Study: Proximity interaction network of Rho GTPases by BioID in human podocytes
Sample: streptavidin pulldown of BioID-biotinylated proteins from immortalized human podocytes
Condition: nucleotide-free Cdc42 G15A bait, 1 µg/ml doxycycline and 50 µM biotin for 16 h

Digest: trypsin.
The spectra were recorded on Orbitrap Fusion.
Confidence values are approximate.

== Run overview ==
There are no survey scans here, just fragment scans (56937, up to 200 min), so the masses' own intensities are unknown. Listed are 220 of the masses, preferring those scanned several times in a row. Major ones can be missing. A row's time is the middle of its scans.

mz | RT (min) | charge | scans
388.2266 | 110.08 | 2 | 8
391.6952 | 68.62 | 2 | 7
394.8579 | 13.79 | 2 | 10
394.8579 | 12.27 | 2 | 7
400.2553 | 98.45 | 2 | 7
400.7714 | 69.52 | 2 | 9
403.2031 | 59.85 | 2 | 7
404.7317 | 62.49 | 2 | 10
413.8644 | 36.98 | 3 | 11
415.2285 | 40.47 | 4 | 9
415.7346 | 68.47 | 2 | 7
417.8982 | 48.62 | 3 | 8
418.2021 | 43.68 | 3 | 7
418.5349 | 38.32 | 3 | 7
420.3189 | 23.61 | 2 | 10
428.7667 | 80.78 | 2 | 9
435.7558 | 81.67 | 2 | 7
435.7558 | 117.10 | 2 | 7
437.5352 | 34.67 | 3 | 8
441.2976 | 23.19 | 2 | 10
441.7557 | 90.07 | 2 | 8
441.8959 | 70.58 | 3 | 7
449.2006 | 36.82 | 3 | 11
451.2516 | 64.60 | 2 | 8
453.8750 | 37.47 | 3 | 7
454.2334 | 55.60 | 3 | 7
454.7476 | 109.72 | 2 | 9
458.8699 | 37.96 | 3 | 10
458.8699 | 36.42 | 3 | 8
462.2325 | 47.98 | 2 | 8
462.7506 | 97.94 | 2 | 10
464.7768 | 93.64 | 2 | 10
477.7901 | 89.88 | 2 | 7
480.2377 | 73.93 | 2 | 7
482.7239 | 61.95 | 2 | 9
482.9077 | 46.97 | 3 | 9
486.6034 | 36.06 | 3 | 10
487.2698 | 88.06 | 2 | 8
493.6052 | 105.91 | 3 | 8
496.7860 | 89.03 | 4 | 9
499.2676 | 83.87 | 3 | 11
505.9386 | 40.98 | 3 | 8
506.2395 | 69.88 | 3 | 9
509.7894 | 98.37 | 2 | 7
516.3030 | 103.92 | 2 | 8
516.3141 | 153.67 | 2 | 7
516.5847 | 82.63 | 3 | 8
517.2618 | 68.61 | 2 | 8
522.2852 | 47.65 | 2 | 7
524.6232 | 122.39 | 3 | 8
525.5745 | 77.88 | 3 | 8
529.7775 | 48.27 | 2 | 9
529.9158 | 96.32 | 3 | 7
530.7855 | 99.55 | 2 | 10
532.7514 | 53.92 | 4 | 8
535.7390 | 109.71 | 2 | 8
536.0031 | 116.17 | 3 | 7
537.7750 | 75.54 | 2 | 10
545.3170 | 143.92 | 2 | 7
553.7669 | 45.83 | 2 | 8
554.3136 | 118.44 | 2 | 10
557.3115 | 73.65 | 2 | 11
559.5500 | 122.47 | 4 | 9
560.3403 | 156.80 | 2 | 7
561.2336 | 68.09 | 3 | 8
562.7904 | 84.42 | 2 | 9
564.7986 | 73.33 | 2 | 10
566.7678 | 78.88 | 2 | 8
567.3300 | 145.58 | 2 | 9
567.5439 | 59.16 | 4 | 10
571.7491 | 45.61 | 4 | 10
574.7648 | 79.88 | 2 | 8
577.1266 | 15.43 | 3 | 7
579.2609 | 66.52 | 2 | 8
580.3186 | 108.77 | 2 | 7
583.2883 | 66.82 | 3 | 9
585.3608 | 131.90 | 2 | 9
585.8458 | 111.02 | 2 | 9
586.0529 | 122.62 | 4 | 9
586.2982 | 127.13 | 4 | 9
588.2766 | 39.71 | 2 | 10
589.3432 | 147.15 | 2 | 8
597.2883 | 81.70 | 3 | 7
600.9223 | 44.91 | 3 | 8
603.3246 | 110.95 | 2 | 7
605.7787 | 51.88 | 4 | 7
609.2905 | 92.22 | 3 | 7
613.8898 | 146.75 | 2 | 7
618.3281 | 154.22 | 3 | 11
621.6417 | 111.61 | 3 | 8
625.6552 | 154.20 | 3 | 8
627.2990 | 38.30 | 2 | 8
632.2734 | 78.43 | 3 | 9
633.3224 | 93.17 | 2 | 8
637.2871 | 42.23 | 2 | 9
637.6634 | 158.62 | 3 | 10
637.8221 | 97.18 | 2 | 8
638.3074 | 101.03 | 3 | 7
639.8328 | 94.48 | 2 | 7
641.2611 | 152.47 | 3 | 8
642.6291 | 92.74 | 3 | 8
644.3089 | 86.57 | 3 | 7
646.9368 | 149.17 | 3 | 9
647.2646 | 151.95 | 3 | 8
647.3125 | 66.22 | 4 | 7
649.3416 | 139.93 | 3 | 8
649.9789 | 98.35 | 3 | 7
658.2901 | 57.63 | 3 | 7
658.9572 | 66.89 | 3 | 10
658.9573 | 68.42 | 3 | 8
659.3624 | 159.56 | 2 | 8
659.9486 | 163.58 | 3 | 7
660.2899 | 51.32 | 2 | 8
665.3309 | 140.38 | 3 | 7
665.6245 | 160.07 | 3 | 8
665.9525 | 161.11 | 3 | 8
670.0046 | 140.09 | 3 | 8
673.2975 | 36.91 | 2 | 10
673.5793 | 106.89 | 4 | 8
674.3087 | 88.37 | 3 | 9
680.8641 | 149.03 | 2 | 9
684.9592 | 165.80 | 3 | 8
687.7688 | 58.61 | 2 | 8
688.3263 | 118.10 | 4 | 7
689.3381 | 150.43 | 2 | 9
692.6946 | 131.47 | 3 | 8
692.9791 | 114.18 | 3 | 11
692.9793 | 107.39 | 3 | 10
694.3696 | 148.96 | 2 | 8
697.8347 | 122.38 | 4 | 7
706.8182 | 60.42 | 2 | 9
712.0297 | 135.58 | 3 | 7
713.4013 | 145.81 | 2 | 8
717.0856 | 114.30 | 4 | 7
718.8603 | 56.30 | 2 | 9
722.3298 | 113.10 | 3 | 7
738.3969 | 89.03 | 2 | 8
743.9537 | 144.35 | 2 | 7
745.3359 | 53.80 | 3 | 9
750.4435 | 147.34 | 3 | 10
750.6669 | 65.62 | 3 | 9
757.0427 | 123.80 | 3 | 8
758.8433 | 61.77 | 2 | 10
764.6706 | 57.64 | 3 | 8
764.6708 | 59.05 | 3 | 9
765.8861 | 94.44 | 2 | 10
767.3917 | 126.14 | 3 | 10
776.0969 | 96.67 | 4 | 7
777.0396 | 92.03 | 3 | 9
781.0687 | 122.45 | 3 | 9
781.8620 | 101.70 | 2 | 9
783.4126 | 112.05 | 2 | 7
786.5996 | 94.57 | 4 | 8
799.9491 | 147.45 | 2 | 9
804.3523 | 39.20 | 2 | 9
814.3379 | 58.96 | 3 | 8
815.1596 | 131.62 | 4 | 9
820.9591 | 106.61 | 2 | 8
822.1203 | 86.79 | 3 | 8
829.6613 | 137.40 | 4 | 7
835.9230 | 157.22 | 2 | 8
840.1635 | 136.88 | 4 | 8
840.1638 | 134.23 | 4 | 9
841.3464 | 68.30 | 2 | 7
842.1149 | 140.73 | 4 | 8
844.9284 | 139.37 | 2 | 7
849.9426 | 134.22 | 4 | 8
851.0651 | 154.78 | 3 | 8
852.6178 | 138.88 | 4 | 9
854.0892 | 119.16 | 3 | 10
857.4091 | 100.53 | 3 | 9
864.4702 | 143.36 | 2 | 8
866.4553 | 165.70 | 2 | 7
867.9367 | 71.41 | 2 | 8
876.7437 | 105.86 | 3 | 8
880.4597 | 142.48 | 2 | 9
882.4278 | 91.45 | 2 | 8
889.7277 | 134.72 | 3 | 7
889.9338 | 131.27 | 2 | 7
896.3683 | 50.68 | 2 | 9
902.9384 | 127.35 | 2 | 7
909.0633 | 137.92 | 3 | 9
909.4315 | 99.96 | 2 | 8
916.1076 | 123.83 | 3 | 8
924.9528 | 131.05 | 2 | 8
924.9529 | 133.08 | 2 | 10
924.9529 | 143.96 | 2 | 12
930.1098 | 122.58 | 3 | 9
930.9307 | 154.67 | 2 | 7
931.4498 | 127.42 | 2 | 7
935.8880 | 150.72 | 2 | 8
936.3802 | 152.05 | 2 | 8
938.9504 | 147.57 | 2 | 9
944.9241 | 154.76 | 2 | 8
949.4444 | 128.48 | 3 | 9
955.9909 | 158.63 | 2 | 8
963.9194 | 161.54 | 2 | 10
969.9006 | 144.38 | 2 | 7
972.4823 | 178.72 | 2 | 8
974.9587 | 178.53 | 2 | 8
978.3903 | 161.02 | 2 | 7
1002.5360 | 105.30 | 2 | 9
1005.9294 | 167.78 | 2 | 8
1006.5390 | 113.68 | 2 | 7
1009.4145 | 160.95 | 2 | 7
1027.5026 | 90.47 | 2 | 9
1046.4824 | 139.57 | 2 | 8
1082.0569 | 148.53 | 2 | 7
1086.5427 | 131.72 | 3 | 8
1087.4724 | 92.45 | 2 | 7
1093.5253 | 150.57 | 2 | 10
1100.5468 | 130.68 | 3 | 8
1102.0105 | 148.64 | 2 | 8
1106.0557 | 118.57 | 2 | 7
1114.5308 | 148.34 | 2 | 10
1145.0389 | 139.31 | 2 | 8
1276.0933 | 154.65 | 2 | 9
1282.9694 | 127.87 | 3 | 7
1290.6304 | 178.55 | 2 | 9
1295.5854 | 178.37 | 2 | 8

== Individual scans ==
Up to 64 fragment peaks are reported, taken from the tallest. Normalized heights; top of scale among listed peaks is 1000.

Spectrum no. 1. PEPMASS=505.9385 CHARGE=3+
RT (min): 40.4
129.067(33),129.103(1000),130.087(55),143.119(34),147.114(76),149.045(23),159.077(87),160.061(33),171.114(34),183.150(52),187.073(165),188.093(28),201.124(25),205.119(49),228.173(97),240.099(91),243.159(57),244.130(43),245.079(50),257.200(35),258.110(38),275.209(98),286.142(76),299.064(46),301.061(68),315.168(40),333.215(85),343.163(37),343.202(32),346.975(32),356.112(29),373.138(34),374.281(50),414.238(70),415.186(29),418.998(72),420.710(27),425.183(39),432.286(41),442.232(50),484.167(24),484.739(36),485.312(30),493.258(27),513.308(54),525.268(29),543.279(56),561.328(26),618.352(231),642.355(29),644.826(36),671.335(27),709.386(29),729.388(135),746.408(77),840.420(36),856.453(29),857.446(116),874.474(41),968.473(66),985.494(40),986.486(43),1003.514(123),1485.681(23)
Fragment ions:
147.114: y1 +K
333.215: y2 +K[Carboxymethyl]
432.286: y3 +V
561.328: y4 +E
618.352: y5 +G
746.408: y6 +Q
874.474: y7 +Q
1003.514: y8 +E
644.826: y11^2+ +DAV
228.173: b2 +VK
343.202: b3 +D
414.238: b4 +A
513.308: b5 +V
642.355: b6 +E
129.103: y1-H2O
130.087: y1-NH3
729.388: y6-NH3
856.453: y7-H2O
857.446: y7-NH3
985.494: y8-H2O
986.486: y8-NH3
493.258: y8-H2O^2+
543.279: y9-NH3^2+
485.312: a5
286.142: int DAV
315.168: int KDA
415.186: int DAVE
Potential peptides:
1) VKDAVEQQGEVK[Carboxymethyl]K, probability 0.65
From: Cell growth-regulating nucleolar protein (LYAR, Q9NX58), if the peptide is right

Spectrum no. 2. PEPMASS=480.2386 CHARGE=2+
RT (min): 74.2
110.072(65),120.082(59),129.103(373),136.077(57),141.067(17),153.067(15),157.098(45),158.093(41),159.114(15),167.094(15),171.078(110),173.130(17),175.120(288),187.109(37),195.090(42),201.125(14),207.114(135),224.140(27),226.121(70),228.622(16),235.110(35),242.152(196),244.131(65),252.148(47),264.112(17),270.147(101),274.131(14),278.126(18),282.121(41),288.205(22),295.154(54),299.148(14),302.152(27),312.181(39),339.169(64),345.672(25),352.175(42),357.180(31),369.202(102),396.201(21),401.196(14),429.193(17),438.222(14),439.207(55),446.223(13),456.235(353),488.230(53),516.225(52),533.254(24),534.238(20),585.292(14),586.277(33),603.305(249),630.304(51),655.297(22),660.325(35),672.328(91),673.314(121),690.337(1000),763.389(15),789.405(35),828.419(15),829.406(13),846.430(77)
Fragment ions:
175.120: y1 +R
312.181: y2 +H
369.202: y3 +G
456.235: y4 +S
228.622: y4^2+
603.305: y5 +F
302.152: y5^2+
690.337: y6 +S
345.672: y6^2+
789.405: y7 +V
846.430: y8 +G
171.078: b2 +[Acetyl]-AG
270.147: b3 +V
357.180: b4 +S
158.093: y1-NH3
295.154: y2-NH3
352.175: y3-NH3
438.222: y4-H2O
439.207: y4-NH3
585.292: y5-H2O
586.277: y5-NH3
672.328: y6-H2O
673.314: y6-NH3
828.419: y8-H2O
829.406: y8-NH3
153.067: b2-H2O
339.169: b4-H2O
242.152: a3
129.103: int GV-CO
157.098: int GV
159.114: int VS-CO
167.094: int GH-CO
187.109: int VS
195.090: int GH
207.114: int SF-CO
226.121: int GVS-H2O
235.110: int SF
244.131: int GVS
264.112: int SGH-H2O
282.121: int SGH
429.193: int FSGH
110.072: imm. H
120.082: imm. F
Potential peptides:
1) [Acetyl]-AGVSFSGHR, probability 0.99
From: Drebrin (DBN1, Q16643)

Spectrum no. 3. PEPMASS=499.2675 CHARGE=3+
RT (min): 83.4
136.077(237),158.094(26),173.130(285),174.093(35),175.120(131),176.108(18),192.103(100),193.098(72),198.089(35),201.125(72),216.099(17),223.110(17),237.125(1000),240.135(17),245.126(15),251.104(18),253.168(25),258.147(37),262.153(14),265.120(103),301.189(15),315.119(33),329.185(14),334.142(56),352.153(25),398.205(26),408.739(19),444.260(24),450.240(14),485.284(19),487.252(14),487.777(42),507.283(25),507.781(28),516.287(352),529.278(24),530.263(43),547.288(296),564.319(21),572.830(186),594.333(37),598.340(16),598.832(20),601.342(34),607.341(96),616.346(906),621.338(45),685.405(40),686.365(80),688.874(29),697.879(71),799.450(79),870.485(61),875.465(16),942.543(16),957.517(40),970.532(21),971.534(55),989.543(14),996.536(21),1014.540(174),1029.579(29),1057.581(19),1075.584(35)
Fragment ions:
175.120: y1 +R
262.153: y2 +S
547.288: y5 +PST
408.739: y7^2+ +LR
444.260: y8^2+ +A
487.777: y9^2+ +S
516.287: y10^2+ +G
572.830: y11^2+ +L
616.346: y12^2+ +S
697.879: y13^2+ +Y
265.120: b2 +TY
352.153: b3 +S
158.094: y1-NH3
245.126: y2-NH3
529.278: y5-H2O
530.263: y5-NH3
686.365: y6-NH3
799.450: y7-NH3
870.485: y8-NH3
957.517: y9-NH3
1014.540: y10-NH3
507.283: y10-H2O^2+
564.319: y11-NH3^2+
607.341: y12-H2O^2+
688.874: y13-H2O^2+
334.142: b3-H2O
237.125: a2
173.130: int SL-CO
198.089: int GSA-H2O
201.125: int SL
216.099: int GSA
223.110: int YS-CO
240.135: int SLG-H2O
251.104: int YS
258.147: int SLG
329.185: int LGSA
136.077: imm. Y
507.781: y10-H2O^2+ 13C
Potential peptides:
1) TYSLGSALRPSTSR, probability 0.99
From: Vimentin (VIM, P08670)

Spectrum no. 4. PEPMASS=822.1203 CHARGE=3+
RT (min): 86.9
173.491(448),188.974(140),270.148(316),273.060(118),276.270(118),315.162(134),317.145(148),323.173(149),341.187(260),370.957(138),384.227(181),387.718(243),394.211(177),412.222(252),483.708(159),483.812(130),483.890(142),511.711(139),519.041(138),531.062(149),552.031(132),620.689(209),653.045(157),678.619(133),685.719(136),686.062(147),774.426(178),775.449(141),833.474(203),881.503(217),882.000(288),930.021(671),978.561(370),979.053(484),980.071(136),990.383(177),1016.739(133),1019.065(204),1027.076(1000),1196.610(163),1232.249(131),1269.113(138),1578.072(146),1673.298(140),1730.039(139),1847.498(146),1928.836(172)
Fragment ions:
774.426: y7
387.718: y7^2+
881.503: y17^2+
930.021: y18^2+ +P
978.561: y19^2+ +P
1027.076: y20^2+ +P
270.148: b3 +APT
341.187: b4 +A
412.222: b5 +A
775.449: y15-H2O^2+
323.173: b4-H2O
394.211: b5-H2O
384.227: a5
882.000: y17^2+ 13C
Potential peptides:
1) APTAAPPPPPPSRPSVAVPPPPPNR, probability 0.90
From: Actin nucleation-promoting factor WASL (WASL, O00401)

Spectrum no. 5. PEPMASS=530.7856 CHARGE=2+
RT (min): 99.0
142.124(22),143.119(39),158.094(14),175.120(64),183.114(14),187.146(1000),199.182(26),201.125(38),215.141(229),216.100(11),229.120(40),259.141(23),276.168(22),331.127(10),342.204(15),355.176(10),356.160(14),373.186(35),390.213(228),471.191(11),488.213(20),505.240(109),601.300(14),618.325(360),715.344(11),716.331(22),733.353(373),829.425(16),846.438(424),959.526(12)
Fragment ions:
175.120: y1 +R
276.168: y2 +T
390.213: y3 +N
505.240: y4 +D
618.325: y5 +I
733.353: y6 +D
846.438: y7 +L
959.526: y8 +L
215.141: b2 +TL
158.094: y1-NH3
259.141: y2-NH3
373.186: y3-NH3
488.213: y4-NH3
601.300: y5-NH3
715.344: y6-H2O
716.331: y6-NH3
187.146: a2
201.125: int LD-CO
216.100: int NT
229.120: int LD
331.127: int DNT
342.204: int LLD
Potential peptides:
1) TLLDIDNTR, probability 0.99
From: Keratin, type I cytoskeletal 9 (KRT9, P35527) (or a close relative), a common contaminant

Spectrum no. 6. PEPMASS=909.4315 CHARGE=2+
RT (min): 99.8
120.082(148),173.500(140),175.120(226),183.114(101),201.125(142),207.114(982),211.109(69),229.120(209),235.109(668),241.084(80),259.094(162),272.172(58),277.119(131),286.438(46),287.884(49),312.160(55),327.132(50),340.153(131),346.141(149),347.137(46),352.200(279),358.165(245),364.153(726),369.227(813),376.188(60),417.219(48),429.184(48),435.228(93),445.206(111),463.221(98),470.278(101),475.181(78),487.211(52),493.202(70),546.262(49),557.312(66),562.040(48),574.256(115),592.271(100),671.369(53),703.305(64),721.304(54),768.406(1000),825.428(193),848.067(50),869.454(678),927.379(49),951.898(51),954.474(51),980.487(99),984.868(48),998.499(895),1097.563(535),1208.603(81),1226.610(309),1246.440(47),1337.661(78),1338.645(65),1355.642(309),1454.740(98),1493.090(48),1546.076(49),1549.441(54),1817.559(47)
Fragment ions:
175.120: y1 +R
272.172: y2 +P
369.227: y3 +P
470.278: y4 +T
557.312: y5 +S
768.406: y7 +PN
869.454: y8 +T
435.228: y8^2+
998.499: y9 +E
1097.563: y10 +V
1226.610: y11 +E
1355.642: y12 +E
1454.740: y13 +V
235.109: b2 +SF
364.153: b3 +E
463.221: b4 +V
592.271: b5 +E
721.304: b6 +E
352.200: y3-NH3
980.487: y9-H2O
1208.603: y11-H2O
1337.661: y12-H2O
1338.645: y12-NH3
346.141: b3-H2O
445.206: b4-H2O
574.256: b5-H2O
703.305: b6-H2O
207.114: a2
201.125: int EV-CO
211.109: int EV-H2O
229.120: int EV
241.084: int EE-H2O
259.094: int EE
277.119: int FE
340.153: int EVE-H2O
358.165: int EVE
376.188: int FEV
487.211: int EVEE
120.082: imm. F
Potential peptides:
1) SFEVEEVETPNSTPPR, probability 0.99
From: Septin-9 (SEPTIN9, Q9UHD8)

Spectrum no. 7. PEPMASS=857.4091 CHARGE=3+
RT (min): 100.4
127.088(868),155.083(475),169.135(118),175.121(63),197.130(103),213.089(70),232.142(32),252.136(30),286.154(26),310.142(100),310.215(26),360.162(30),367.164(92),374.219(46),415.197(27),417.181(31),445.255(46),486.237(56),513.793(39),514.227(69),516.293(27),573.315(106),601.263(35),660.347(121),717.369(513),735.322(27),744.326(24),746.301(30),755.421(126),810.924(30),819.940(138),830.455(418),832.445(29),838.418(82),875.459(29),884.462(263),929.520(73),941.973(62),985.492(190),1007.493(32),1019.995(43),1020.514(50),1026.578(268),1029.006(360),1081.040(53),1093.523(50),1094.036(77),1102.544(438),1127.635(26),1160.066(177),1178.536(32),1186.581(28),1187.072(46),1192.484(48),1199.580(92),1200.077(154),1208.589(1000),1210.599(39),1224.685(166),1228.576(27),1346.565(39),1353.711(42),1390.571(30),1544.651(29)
Fragment ions:
175.121: y1 +R
232.142: y2 +G
374.219: y4 +AA
445.255: y5 +A
516.293: y6 +A
573.315: y7 +G
660.347: y8 +S
717.369: y9 +G
830.455: y10 +L
929.520: y11 +V
1026.578: y12 +P
513.793: y12^2+
1127.635: y13 +T
1224.685: y14 +P
1353.711: y15 +E
755.421: y16^2+ +R
819.940: y17^2+ +E
884.462: y18^2+ +E
941.973: y19^2+ +D
985.492: y20^2+ +S
1029.006: y21^2+ +S
1102.544: y22^2+ +F
1160.066: y23^2+ +D
1208.589: y24^2+ +P
155.083: b2 +GP
252.136: b3 +P
367.164: b4 +D
601.263: b6 +FS
1346.565: b12
1544.651: b14 +PT
286.154: y3-NH3
875.459: y18-H2O^2+
1019.995: y21-H2O^2+
1094.036: y22-NH3^2+
1199.580: y24-H2O^2+
1200.077: y24-NH3^2+
127.088: a2
169.135: int PV-CO
197.130: int PV
213.089: int PD
310.142: int PPD
310.215: int PVL
415.197: int EER
Potential peptides:
1) GPPDFSSDEEREPTPVLGSGAAAAGR, probability 0.99
From: Lamina-associated polypeptide 2, isoforms beta/gamma (TMPO, P42167)

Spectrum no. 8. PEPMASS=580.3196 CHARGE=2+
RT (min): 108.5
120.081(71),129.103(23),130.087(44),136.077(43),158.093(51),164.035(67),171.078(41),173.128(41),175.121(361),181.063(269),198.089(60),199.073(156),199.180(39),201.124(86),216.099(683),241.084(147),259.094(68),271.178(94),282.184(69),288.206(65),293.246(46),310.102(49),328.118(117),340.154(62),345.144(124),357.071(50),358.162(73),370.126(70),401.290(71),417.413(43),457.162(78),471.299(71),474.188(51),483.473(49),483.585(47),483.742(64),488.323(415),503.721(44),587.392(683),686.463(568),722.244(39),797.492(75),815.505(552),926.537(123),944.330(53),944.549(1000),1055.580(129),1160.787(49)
Fragment ions:
175.121: y1 +R
288.206: y2 +L
401.290: y3 +L
488.323: y4 +S
587.392: y5 +V
686.463: y6 +V
815.505: y7 +E
944.549: y8 +E
216.099: b2 +SQ
345.144: b3 +E
474.188: b4 +E
158.093: y1-NH3
271.178: y2-NH3
471.299: y4-NH3
797.492: y7-H2O
926.537: y8-H2O
1055.580: y9-NH3
198.089: b2-H2O
199.073: b2-NH3
328.118: b3-NH3
457.162: b4-NH3
173.128: int SL-CO
201.124: int SL
241.084: int EE-H2O
259.094: int EE
340.154: int EEV-H2O
358.162: int EEV
Potential peptides:
1) SQEEVVSLLR, probability 0.99
From: Partitioning defective 3 homolog (PARD3, Q8TEW0)

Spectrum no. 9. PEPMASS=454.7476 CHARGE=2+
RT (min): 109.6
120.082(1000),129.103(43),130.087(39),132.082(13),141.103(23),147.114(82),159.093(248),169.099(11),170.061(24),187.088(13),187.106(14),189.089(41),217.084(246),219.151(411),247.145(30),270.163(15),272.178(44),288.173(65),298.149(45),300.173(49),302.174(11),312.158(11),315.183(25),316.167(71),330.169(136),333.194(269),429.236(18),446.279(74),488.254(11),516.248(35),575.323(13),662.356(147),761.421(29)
Fragment ions:
147.114: y1 +K
333.194: y2 +W
446.279: y3 +L
575.323: y4 +E
662.356: y5 +S
761.421: y6 +V
247.145: b2 +FV
129.103: y1-H2O
130.087: y1-NH3
315.183: y2-H2O
316.167: b3-H2O
219.151: a2
189.089: int SE-CO
217.084: int SE
272.178: int LW-CO
300.173: int LW
312.158: int SEL-H2O
330.169: int SEL
429.236: int VSEL
516.248: int SELW
120.082: imm. F
159.093: imm. W
Potential peptides:
1) FVSELWK, probability 0.99
From: Myosin-9 (MYH9, P35579)

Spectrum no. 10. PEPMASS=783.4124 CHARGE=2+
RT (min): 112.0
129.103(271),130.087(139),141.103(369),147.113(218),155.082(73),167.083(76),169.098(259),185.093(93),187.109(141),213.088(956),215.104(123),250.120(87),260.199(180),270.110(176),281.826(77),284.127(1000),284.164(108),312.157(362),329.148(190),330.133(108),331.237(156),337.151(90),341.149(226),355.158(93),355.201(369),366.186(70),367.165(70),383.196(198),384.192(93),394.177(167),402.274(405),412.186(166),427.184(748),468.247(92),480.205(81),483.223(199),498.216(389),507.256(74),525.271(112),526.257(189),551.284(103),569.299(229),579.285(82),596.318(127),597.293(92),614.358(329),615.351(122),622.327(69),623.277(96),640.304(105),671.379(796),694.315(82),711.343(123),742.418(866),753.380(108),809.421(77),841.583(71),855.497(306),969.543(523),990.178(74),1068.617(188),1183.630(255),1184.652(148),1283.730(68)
Fragment ions:
147.113: y1 +K
260.199: y2 +L
331.237: y3 +A
402.274: y4 +A
614.358: y6 +PD
671.379: y7 +G
742.418: y8 +A
855.497: y9 +I
969.543: y10 +N
1068.617: y11 +V
1183.630: y12 +D
169.098: b2 +AP
284.127: b3 +D
383.196: b4 +V
597.293: b6 +DV
711.343: b7 +N
129.103: y1-H2O
130.087: y1-NH3
579.285: b6-H2O
694.315: b7-NH3
141.103: a2
355.201: a4
569.299: a6
155.082: int GP
185.093: int PD-CO
187.109: int DV-CO
213.088: int PD
215.104: int DV
270.110: int GPD
312.157: int PDV
329.148: int DVN
330.133: int DVD
341.149: int AGPD
427.184: int PDVD
468.247: int PDAAL
526.257: int PDVDV
Potential peptides:
1) APDVDVNIAGPDAALK, probability 0.99
From: Neuroblast differentiation-associated protein AHNAK (AHNAK, Q09666)

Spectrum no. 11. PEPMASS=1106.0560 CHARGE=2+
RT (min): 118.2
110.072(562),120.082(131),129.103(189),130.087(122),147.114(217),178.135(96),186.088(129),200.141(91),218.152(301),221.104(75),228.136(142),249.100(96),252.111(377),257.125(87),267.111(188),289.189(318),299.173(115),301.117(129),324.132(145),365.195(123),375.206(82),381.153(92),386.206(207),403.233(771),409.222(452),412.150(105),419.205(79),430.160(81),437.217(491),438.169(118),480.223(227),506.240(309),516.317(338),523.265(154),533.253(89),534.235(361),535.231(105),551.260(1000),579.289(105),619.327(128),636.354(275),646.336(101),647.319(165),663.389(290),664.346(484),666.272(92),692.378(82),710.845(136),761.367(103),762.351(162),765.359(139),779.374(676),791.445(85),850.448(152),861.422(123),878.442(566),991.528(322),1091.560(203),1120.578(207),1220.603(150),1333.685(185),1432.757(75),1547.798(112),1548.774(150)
Fragment ions:
147.114: y1 +K
218.152: y2 +A
289.189: y3 +A
403.233: y4 +N
516.317: y5 +I
663.389: y6 +F
791.445: y7 +Q
1091.560: y10 +GNE
1220.603: y11 +E
1333.685: y12 +L
1432.757: y13 +V
437.217: b4
551.260: b5 +N
664.346: b6 +I
779.374: b7 +D
878.442: b8 +V
991.528: b9 +L
1120.578: b10 +E
710.845: b13^2+ +GNE
129.103: y1-H2O
130.087: y1-NH3
200.141: y2-H2O
386.206: y4-NH3
419.205: b4-H2O
533.253: b5-H2O
534.235: b5-NH3
646.336: b6-H2O
647.319: b6-NH3
761.367: b7-H2O
762.351: b7-NH3
861.422: b8-NH3
409.222: a4
523.265: a5
636.354: a6
850.448: a8
186.088: int NA
228.136: int NI
249.100: int EH-H2O
252.111: int HN
257.125: int NAA
267.111: int EH
299.173: int INA
301.117: int EGN
324.132: int GEH
365.195: int HNI
375.206: int FIN
381.153: int EHN
430.160: int EGNE
480.223: int HNID
110.072: imm. H
120.082: imm. F
Potential peptides:
1) LGEHNIDVLEGNEQFINAAK, probability 0.99
From: Trypsin (P00761, Sus scrofa), a common contaminant

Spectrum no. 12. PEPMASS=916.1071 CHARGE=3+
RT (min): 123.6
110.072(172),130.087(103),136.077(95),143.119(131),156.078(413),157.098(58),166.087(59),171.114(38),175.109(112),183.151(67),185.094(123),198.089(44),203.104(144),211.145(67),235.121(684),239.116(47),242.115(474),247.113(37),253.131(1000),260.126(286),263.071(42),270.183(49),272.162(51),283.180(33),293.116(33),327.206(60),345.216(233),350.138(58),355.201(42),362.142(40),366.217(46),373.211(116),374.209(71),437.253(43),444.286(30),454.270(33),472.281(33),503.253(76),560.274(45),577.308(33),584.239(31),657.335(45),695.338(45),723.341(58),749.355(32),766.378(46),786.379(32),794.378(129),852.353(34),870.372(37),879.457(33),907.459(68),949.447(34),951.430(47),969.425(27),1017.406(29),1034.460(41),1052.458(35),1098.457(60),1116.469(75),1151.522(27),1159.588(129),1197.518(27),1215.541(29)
Fragment ions:
156.078: y1 +H
253.131: y2 +P
366.217: y3 +L
437.253: y4 +A
657.335: y6 +GY
786.379: y7 +E
949.447: y8 +Y
1159.588: y10 +PI
203.104: b2 +TT
260.126: b3 +G
373.211: b4 +I
472.281: b5 +V
794.378: b16^2+
235.121: y2-H2O
185.094: b2-H2O
242.115: b3-H2O
355.201: b4-H2O
454.270: b5-H2O
175.109: a2
345.216: a4
444.286: a5
143.119: int GI-CO
157.098: int GV
171.114: int GI
183.151: int PI-CO
211.145: int PI
239.116: int TH
247.113: int VM[Oxidation]
263.071: int M[Oxidation]D
270.183: int GIV
272.162: int TGI
293.116: int YE
350.138: int YEG
362.142: int VM[Oxidation]D
374.209: int PIY
503.253: int PIYE
560.274: int PIYEG
723.341: int PIYEGY
110.072: imm. H
136.077: imm. Y
Potential peptides:
1) TTGIVM[Oxidation]DSGDGVTHTVPIYEGYALPH, probability 0.90
From: Actin, cytoplasmic 2 (ACTG1, P63261) (or a close relative)

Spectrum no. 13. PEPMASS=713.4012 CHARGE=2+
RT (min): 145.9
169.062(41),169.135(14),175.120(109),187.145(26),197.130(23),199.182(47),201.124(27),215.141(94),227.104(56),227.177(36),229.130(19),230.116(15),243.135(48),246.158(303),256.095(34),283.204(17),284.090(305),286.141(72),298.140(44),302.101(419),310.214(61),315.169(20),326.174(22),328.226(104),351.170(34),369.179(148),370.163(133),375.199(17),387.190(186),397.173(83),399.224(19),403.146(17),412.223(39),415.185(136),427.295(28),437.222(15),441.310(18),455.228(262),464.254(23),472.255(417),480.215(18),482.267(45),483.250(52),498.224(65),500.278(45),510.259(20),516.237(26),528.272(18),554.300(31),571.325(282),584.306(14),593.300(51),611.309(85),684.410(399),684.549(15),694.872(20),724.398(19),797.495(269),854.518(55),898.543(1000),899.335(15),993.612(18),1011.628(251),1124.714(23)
Fragment ions:
175.120: y1 +R
246.158: y2 +A
375.199: y3 +E
472.255: y4 +P
571.325: y5 +V
684.410: y6 +L
797.495: y7 +L
898.543: y8 +T
1011.628: y9 +I
1124.714: y10 +L
302.101: b3 +EGD
415.185: b4 +L
528.272: b5 +I
229.130: y2-NH3
455.228: y4-NH3
554.300: y5-NH3
993.612: y9-H2O
169.062: b2-H2O
284.090: b3-H2O
397.173: b4-H2O
510.259: b5-H2O
611.309: b6-H2O
724.398: b7-H2O
387.190: a4
500.278: a5
169.135: int VP-CO
187.145: int IT-CO
197.130: int VP
199.182: int LI-CO
215.141: int IT
227.104: int PE
227.177: int LI
286.141: int GDL
298.140: int PEA
310.214: int LVP
326.174: int VPE
328.226: int LIT
399.224: int GDLI
427.295: int TLLV
441.310: int LITL
Potential peptides:
1) EGDLITLLVPEAR, probability 0.99
From: BAR/IMD domain-containing adapter protein 2 (BAIAP2, Q9UQB8)

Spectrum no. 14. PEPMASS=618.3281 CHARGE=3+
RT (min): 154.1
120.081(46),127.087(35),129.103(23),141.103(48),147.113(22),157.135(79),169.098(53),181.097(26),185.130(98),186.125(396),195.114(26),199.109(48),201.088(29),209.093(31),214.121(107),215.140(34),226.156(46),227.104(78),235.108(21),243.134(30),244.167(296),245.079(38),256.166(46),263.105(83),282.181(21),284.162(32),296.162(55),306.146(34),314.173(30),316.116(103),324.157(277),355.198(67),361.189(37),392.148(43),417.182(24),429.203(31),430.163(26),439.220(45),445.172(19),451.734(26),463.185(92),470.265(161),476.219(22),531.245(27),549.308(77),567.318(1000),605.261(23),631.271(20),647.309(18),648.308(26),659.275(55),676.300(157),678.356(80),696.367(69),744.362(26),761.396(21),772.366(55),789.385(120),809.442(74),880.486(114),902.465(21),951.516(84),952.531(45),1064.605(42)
Fragment ions:
147.113: y1 +K
244.167: y2 +P
470.265: y4 +PE
567.318: y5 +P
284.162: y5^2+
696.367: y6 +E
809.442: y7 +L
880.486: y8 +A
951.516: y9 +A
1064.605: y10 +L
214.121: b2 +NV
361.189: b3 +F
476.219: b4 +D
605.261: b5 +E
676.300: b6 +A
789.385: b7 +I
902.465: b8 +L
129.103: y1-H2O
226.156: y2-H2O
355.198: y3-H2O
549.308: y5-H2O
678.356: y6-H2O
659.275: b6-NH3
772.366: b7-NH3
186.125: a2
648.308: a6
157.135: int AI-CO
185.130: int AI
195.114: int PP
199.109: int EP-CO
201.088: int EA
209.093: int EP-H2O
215.140: int LE-CO
227.104: int EP
235.108: int FD-CO
243.134: int LE
245.079: int DE
256.166: int LAA
263.105: int FD
296.162: int EAI-H2O
306.146: int EPP-H2O
314.173: int EAI
316.116: int DEA
324.157: int EPP
392.148: int FDE
429.203: int DEAI
463.185: int FDEA
120.081: imm. F
Potential peptides:
1) NVFDEAILAALEPPEPK, probability 0.99
From: Cell division control protein 42 homolog (CDC42, P60953)

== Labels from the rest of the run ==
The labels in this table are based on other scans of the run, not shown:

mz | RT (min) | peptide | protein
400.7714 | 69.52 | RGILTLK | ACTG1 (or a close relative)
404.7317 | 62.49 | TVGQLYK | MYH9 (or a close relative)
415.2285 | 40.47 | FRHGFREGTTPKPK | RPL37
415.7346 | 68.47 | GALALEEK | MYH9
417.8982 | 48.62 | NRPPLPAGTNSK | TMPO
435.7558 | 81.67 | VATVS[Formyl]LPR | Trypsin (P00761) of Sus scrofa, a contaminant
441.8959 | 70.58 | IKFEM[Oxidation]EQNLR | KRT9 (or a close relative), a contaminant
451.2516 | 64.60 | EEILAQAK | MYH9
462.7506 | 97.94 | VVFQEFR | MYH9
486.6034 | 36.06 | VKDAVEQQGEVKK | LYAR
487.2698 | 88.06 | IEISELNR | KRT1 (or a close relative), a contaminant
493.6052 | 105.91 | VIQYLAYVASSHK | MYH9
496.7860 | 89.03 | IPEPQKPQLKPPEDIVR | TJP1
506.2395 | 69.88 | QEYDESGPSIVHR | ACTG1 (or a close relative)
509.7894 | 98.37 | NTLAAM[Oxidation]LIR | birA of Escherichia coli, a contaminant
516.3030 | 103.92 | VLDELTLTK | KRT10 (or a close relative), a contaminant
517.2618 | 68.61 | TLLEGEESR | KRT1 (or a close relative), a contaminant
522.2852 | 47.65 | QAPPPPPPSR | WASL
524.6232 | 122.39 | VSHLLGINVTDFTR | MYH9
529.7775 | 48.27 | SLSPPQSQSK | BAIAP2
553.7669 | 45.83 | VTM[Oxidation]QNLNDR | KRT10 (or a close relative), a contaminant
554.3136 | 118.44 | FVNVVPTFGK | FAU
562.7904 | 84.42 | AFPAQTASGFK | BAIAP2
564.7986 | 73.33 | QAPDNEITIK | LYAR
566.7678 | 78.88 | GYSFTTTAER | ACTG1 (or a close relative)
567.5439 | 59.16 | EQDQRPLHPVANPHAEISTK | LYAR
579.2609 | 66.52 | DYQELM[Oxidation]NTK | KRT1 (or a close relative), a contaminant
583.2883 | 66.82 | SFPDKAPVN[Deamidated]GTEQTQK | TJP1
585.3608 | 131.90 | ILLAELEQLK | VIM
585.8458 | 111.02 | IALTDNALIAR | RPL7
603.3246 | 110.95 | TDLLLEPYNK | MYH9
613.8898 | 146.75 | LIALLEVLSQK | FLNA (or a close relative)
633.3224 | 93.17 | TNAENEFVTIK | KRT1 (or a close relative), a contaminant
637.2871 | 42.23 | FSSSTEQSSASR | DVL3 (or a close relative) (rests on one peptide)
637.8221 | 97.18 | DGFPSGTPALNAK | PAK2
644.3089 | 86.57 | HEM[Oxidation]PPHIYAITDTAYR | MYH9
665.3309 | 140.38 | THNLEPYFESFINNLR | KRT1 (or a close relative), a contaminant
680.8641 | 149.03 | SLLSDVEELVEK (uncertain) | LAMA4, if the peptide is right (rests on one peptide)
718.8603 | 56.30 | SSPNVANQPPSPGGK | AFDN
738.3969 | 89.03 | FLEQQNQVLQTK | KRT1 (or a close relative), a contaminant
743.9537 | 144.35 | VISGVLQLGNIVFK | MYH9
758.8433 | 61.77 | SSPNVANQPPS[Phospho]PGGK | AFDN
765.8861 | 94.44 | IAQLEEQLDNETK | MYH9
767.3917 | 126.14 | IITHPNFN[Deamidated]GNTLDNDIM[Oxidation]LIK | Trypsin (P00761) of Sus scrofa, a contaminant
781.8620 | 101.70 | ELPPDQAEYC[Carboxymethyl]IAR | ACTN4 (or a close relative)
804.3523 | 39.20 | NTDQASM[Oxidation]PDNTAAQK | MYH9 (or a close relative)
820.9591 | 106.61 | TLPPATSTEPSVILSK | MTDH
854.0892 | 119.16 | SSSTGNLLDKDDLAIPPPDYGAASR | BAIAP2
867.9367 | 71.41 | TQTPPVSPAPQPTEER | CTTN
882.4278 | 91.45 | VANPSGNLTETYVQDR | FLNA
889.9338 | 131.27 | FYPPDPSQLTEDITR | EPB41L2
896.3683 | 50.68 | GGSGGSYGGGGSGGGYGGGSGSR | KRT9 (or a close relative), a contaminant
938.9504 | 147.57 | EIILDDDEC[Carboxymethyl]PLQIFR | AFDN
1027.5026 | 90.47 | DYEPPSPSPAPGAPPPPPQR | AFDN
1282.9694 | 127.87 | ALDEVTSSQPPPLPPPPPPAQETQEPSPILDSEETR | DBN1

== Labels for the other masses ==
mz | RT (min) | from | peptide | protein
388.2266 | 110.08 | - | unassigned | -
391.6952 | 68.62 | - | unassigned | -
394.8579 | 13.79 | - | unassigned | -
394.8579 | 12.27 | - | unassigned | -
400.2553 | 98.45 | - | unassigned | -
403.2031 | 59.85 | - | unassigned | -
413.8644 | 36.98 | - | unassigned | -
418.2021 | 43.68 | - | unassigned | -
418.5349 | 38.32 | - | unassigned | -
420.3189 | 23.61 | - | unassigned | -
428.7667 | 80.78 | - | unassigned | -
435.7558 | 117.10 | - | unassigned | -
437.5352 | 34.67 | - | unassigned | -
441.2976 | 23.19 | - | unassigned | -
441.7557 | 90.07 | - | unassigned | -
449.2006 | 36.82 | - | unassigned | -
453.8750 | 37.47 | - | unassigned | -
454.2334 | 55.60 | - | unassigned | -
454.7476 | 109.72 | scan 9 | FVSELWK | MYH9
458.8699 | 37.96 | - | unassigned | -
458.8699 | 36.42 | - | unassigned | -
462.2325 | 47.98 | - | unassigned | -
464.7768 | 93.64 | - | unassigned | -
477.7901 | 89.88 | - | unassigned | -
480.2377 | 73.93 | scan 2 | [Acetyl]-AGVSFSGHR | DBN1
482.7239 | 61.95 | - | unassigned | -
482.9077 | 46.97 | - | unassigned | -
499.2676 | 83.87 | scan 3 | TYSLGSALRPSTSR | VIM
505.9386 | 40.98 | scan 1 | VKDAVEQQGEVK[Carboxymethyl]K (uncertain) | LYAR, if the peptide is right
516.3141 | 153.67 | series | probably an ethoxylated polymer, in a series 44.026 Da apart in neutral mass | -
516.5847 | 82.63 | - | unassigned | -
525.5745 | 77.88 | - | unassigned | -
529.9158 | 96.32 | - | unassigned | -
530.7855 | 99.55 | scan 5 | TLLDIDNTR | KRT9 (or a close relative), a contaminant
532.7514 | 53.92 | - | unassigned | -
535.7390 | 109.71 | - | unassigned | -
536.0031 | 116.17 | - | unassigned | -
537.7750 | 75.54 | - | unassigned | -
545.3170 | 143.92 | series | probably an ethoxylated polymer, in a series 44.026 Da apart in neutral mass | -
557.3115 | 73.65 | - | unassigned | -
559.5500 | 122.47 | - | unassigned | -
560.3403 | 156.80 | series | probably an ethoxylated polymer, in a series 44.026 Da apart in neutral mass | -
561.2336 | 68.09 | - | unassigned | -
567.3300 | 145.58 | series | probably an ethoxylated polymer, in a series 44.026 Da apart in neutral mass | -
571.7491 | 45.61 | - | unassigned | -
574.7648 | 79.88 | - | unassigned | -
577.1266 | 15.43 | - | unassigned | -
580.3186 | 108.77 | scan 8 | SQEEVVSLLR | PARD3
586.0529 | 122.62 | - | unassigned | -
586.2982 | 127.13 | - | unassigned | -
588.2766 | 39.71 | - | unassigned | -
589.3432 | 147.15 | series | probably an ethoxylated polymer, in a series 44.026 Da apart in neutral mass | -
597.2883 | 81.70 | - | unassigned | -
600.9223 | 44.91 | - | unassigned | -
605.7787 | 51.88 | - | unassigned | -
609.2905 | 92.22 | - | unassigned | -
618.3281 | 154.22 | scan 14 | NVFDEAILAALEPPEPK | CDC42
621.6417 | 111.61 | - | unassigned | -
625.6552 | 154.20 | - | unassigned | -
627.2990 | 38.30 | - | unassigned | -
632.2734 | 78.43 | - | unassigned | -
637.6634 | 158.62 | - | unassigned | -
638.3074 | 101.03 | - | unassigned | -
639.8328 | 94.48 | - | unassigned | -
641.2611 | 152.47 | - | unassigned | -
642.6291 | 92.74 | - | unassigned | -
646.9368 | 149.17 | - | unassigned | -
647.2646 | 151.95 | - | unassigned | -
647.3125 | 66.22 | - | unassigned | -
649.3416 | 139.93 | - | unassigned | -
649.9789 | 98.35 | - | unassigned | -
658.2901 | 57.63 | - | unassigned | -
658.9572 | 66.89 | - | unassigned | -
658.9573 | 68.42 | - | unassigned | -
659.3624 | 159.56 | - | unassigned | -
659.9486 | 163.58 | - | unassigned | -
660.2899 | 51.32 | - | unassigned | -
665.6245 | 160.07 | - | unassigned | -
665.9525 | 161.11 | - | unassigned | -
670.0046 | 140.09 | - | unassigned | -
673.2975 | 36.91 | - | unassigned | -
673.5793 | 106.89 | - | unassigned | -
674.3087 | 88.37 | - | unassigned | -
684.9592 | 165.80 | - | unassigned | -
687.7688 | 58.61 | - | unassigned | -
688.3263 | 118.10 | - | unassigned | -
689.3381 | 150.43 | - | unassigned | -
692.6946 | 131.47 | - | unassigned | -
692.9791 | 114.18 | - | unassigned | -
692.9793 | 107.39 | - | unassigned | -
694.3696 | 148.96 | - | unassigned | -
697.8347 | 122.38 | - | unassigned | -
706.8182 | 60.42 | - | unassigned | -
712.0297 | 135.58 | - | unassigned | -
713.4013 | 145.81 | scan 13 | EGDLITLLVPEAR | BAIAP2
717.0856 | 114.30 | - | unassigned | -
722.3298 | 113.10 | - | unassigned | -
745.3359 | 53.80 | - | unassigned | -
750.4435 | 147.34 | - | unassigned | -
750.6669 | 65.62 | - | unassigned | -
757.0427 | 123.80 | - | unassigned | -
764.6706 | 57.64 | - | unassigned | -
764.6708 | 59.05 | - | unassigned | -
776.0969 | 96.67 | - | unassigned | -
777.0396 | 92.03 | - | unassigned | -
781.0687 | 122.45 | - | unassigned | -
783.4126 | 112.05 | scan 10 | APDVDVNIAGPDAALK | AHNAK
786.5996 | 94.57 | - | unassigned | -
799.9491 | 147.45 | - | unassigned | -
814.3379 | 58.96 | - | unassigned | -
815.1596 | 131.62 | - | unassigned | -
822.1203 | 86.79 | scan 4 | APTAAPPPPPPSRPSVAVPPPPPNR | WASL
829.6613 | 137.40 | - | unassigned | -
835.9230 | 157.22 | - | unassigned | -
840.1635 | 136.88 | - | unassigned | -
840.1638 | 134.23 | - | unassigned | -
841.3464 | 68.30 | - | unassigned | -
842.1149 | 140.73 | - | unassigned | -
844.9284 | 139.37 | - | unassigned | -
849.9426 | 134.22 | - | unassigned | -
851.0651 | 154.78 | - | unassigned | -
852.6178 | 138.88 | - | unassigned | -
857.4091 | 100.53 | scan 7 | GPPDFSSDEEREPTPVLGSGAAAAGR | TMPO
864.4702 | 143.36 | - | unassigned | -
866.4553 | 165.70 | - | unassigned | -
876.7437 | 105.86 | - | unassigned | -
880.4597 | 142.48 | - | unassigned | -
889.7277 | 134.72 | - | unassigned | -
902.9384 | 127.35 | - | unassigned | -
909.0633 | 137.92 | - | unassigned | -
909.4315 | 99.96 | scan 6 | SFEVEEVETPNSTPPR | SEPTIN9
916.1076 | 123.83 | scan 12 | TTGIVM[Oxidation]DSGDGVTHTVPIYEGYALPH | ACTG1 (or a close relative)
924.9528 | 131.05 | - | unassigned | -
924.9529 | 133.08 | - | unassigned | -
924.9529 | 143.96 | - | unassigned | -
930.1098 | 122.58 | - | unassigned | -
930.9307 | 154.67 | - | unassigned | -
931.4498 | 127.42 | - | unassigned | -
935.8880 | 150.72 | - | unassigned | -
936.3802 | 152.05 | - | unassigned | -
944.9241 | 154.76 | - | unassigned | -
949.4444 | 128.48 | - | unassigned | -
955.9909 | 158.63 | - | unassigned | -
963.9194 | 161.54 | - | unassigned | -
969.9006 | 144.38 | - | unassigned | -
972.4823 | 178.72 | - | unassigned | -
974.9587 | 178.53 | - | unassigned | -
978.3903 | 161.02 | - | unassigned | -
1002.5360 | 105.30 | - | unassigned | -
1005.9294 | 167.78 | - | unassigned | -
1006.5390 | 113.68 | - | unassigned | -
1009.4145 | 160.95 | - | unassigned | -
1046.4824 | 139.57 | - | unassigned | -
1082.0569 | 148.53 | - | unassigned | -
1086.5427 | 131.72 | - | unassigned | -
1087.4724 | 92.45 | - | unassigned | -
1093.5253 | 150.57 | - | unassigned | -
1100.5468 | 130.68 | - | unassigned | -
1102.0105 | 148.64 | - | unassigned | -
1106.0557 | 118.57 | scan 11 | LGEHNIDVLEGNEQFINAAK | Trypsin (P00761) of Sus scrofa, a contaminant
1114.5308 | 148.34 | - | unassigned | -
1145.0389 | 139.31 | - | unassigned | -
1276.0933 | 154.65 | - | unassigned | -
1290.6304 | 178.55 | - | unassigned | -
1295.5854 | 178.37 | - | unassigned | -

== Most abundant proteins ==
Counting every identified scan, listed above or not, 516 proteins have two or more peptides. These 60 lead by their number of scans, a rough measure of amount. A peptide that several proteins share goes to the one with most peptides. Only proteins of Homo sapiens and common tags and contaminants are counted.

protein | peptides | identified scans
Myosin-9 (MYH9, P35579) | 196 | 944
Neuroblast differentiation-associated protein AHNAK (AHNAK, Q09666) | 212 | 586
Actin, cytoplasmic 2 (ACTG1, P63261) | 69 | 542
Plectin (PLEC, Q15149) | 185 | 422
Filamin-A (FLNA, P21333) | 112 | 298
Tight junction protein 1 (TJP1, Q07157) | 84 | 287
Keratin, type II cytoskeletal 1 (KRT1, P04264), a common contaminant | 53 | 269
Trypsin (P00761, Sus scrofa), a common contaminant | 25 | 252
Afadin (AFDN, P55196) | 77 | 251
Vimentin (VIM, P08670) | 50 | 240
Cell growth-regulating nucleolar protein (LYAR, Q9NX58) | 48 | 232
Spectrin beta chain, non-erythrocytic 1 (SPTBN1, Q01082) | 84 | 190
Myosin-10 (MYH10, P35580) | 75 | 175
Keratin, type I cytoskeletal 10 (KRT10, P13645), a common contaminant | 37 | 167
Spectrin alpha chain, non-erythrocytic 1 (SPTAN1, Q13813) | 85 | 158
Keratin, type I cytoskeletal 9 (KRT9, P35527), a common contaminant | 37 | 142
Alpha-actinin-4 (ACTN4, O43707) | 50 | 133
Serine/threonine-protein kinase MRCK alpha (CDC42BPA, Q5VT25) | 56 | 126
BAR/IMD domain-containing adapter protein 2 (BAIAP2, Q9UQB8) | 34 | 122
Keratin, type II cytoskeletal 2 epidermal (KRT2, P35908), a common contaminant | 36 | 113
Large ribosomal subunit protein uL30 (RPL7, P18124) | 30 | 110
Septin-9 (SEPTIN9, Q9UHD8) | 35 | 106
Lamina-associated polypeptide 2, isoforms beta/gamma (TMPO, P42167) | 27 | 106
Ankycorbin (RAI14, Q9P0K7) | 43 | 100
Tight junction protein 2 (TJP2, Q9UDY2) | 41 | 98
Band 4.1-like protein 2 (EPB41L2, O43491) | 37 | 89
Streptavidin (P22629, Streptomyces avidinii), a common contaminant | 12 | 88
Band 4.1-like protein 3 (EPB41L3, Q9Y2J2) | 34 | 86
Bifunctional ligase/repressor BirA (birA, P06709, Escherichia coli), a common contaminant | 21 | 85
Tropomyosin alpha-1 chain (TPM1, P09493) | 29 | 79
Drebrin (DBN1, Q16643) | 23 | 75
Serine/threonine-protein kinase PAK 2 (PAK2, Q13177) | 22 | 74
Talin-1 (TLN1, Q9Y490) | 43 | 73
CD2-associated protein (CD2AP, Q9Y5K6) | 28 | 72
Annexin A2 (ANXA2, P07355) | 23 | 71
Histone H1.4 (H1-4, P10412) | 21 | 70
Src substrate cortactin (CTTN, Q14247) | 23 | 66
Serine/threonine-protein kinase PAK 4 (PAK4, O96013) | 22 | 66
Myosin phosphatase Rho-interacting protein (MPRIP, Q6WCQ1) | 30 | 65
Histone H1.5 (H1-5, P16401) | 12 | 64
Serine/threonine-protein kinase MRCK beta (CDC42BPB, Q9Y5S2) | 32 | 62
F-actin-capping protein subunit beta (CAPZB, P47756) | 18 | 61
Large ribosomal subunit protein eL42 (RPL36A, P83881) | 16 | 61
Nucleolar protein 56 (NOP56, O00567) | 26 | 60
Keratin, type II cytoskeletal 5 (KRT5, P13647), a common contaminant | 22 | 60
Septin-7 (SEPTIN7, Q16181) | 21 | 60
Tubulin beta chain (TUBB, P07437) | 16 | 59
Tubulin alpha-1A chain (TUBA1A, Q71U36) (or a close relative) | 16 | 57
Cell division control protein 42 homolog (CDC42, P60953) | 9 | 57
Catenin delta-1 (CTNND1, O60716) | 27 | 54
Alpha-actinin-1 (ACTN1, P12814) | 27 | 54
Ras GTPase-activating-like protein IQGAP1 (IQGAP1, P46940) | 32 | 53
Pyruvate carboxylase, mitochondrial (PC, P11498) | 22 | 51
Cell surface glycoprotein MUC18 (MCAM, P43121) | 19 | 48
Keratin, type I cytoskeletal 14 (KRT14, P02533), a common contaminant | 18 | 46
Epidermal growth factor receptor substrate 15-like 1 (EPS15L1, Q9UBC2) | 21 | 45
Partitioning defective 3 homolog (PARD3, Q8TEW0) | 25 | 44
Keratin, type II cytoskeletal 8 (KRT8, P05787) | 20 | 44
Unconventional myosin-Ib (MYO1B, O43795) | 26 | 43
Heat shock cognate 71 kDa protein (HSPA8, P11142) | 18 | 43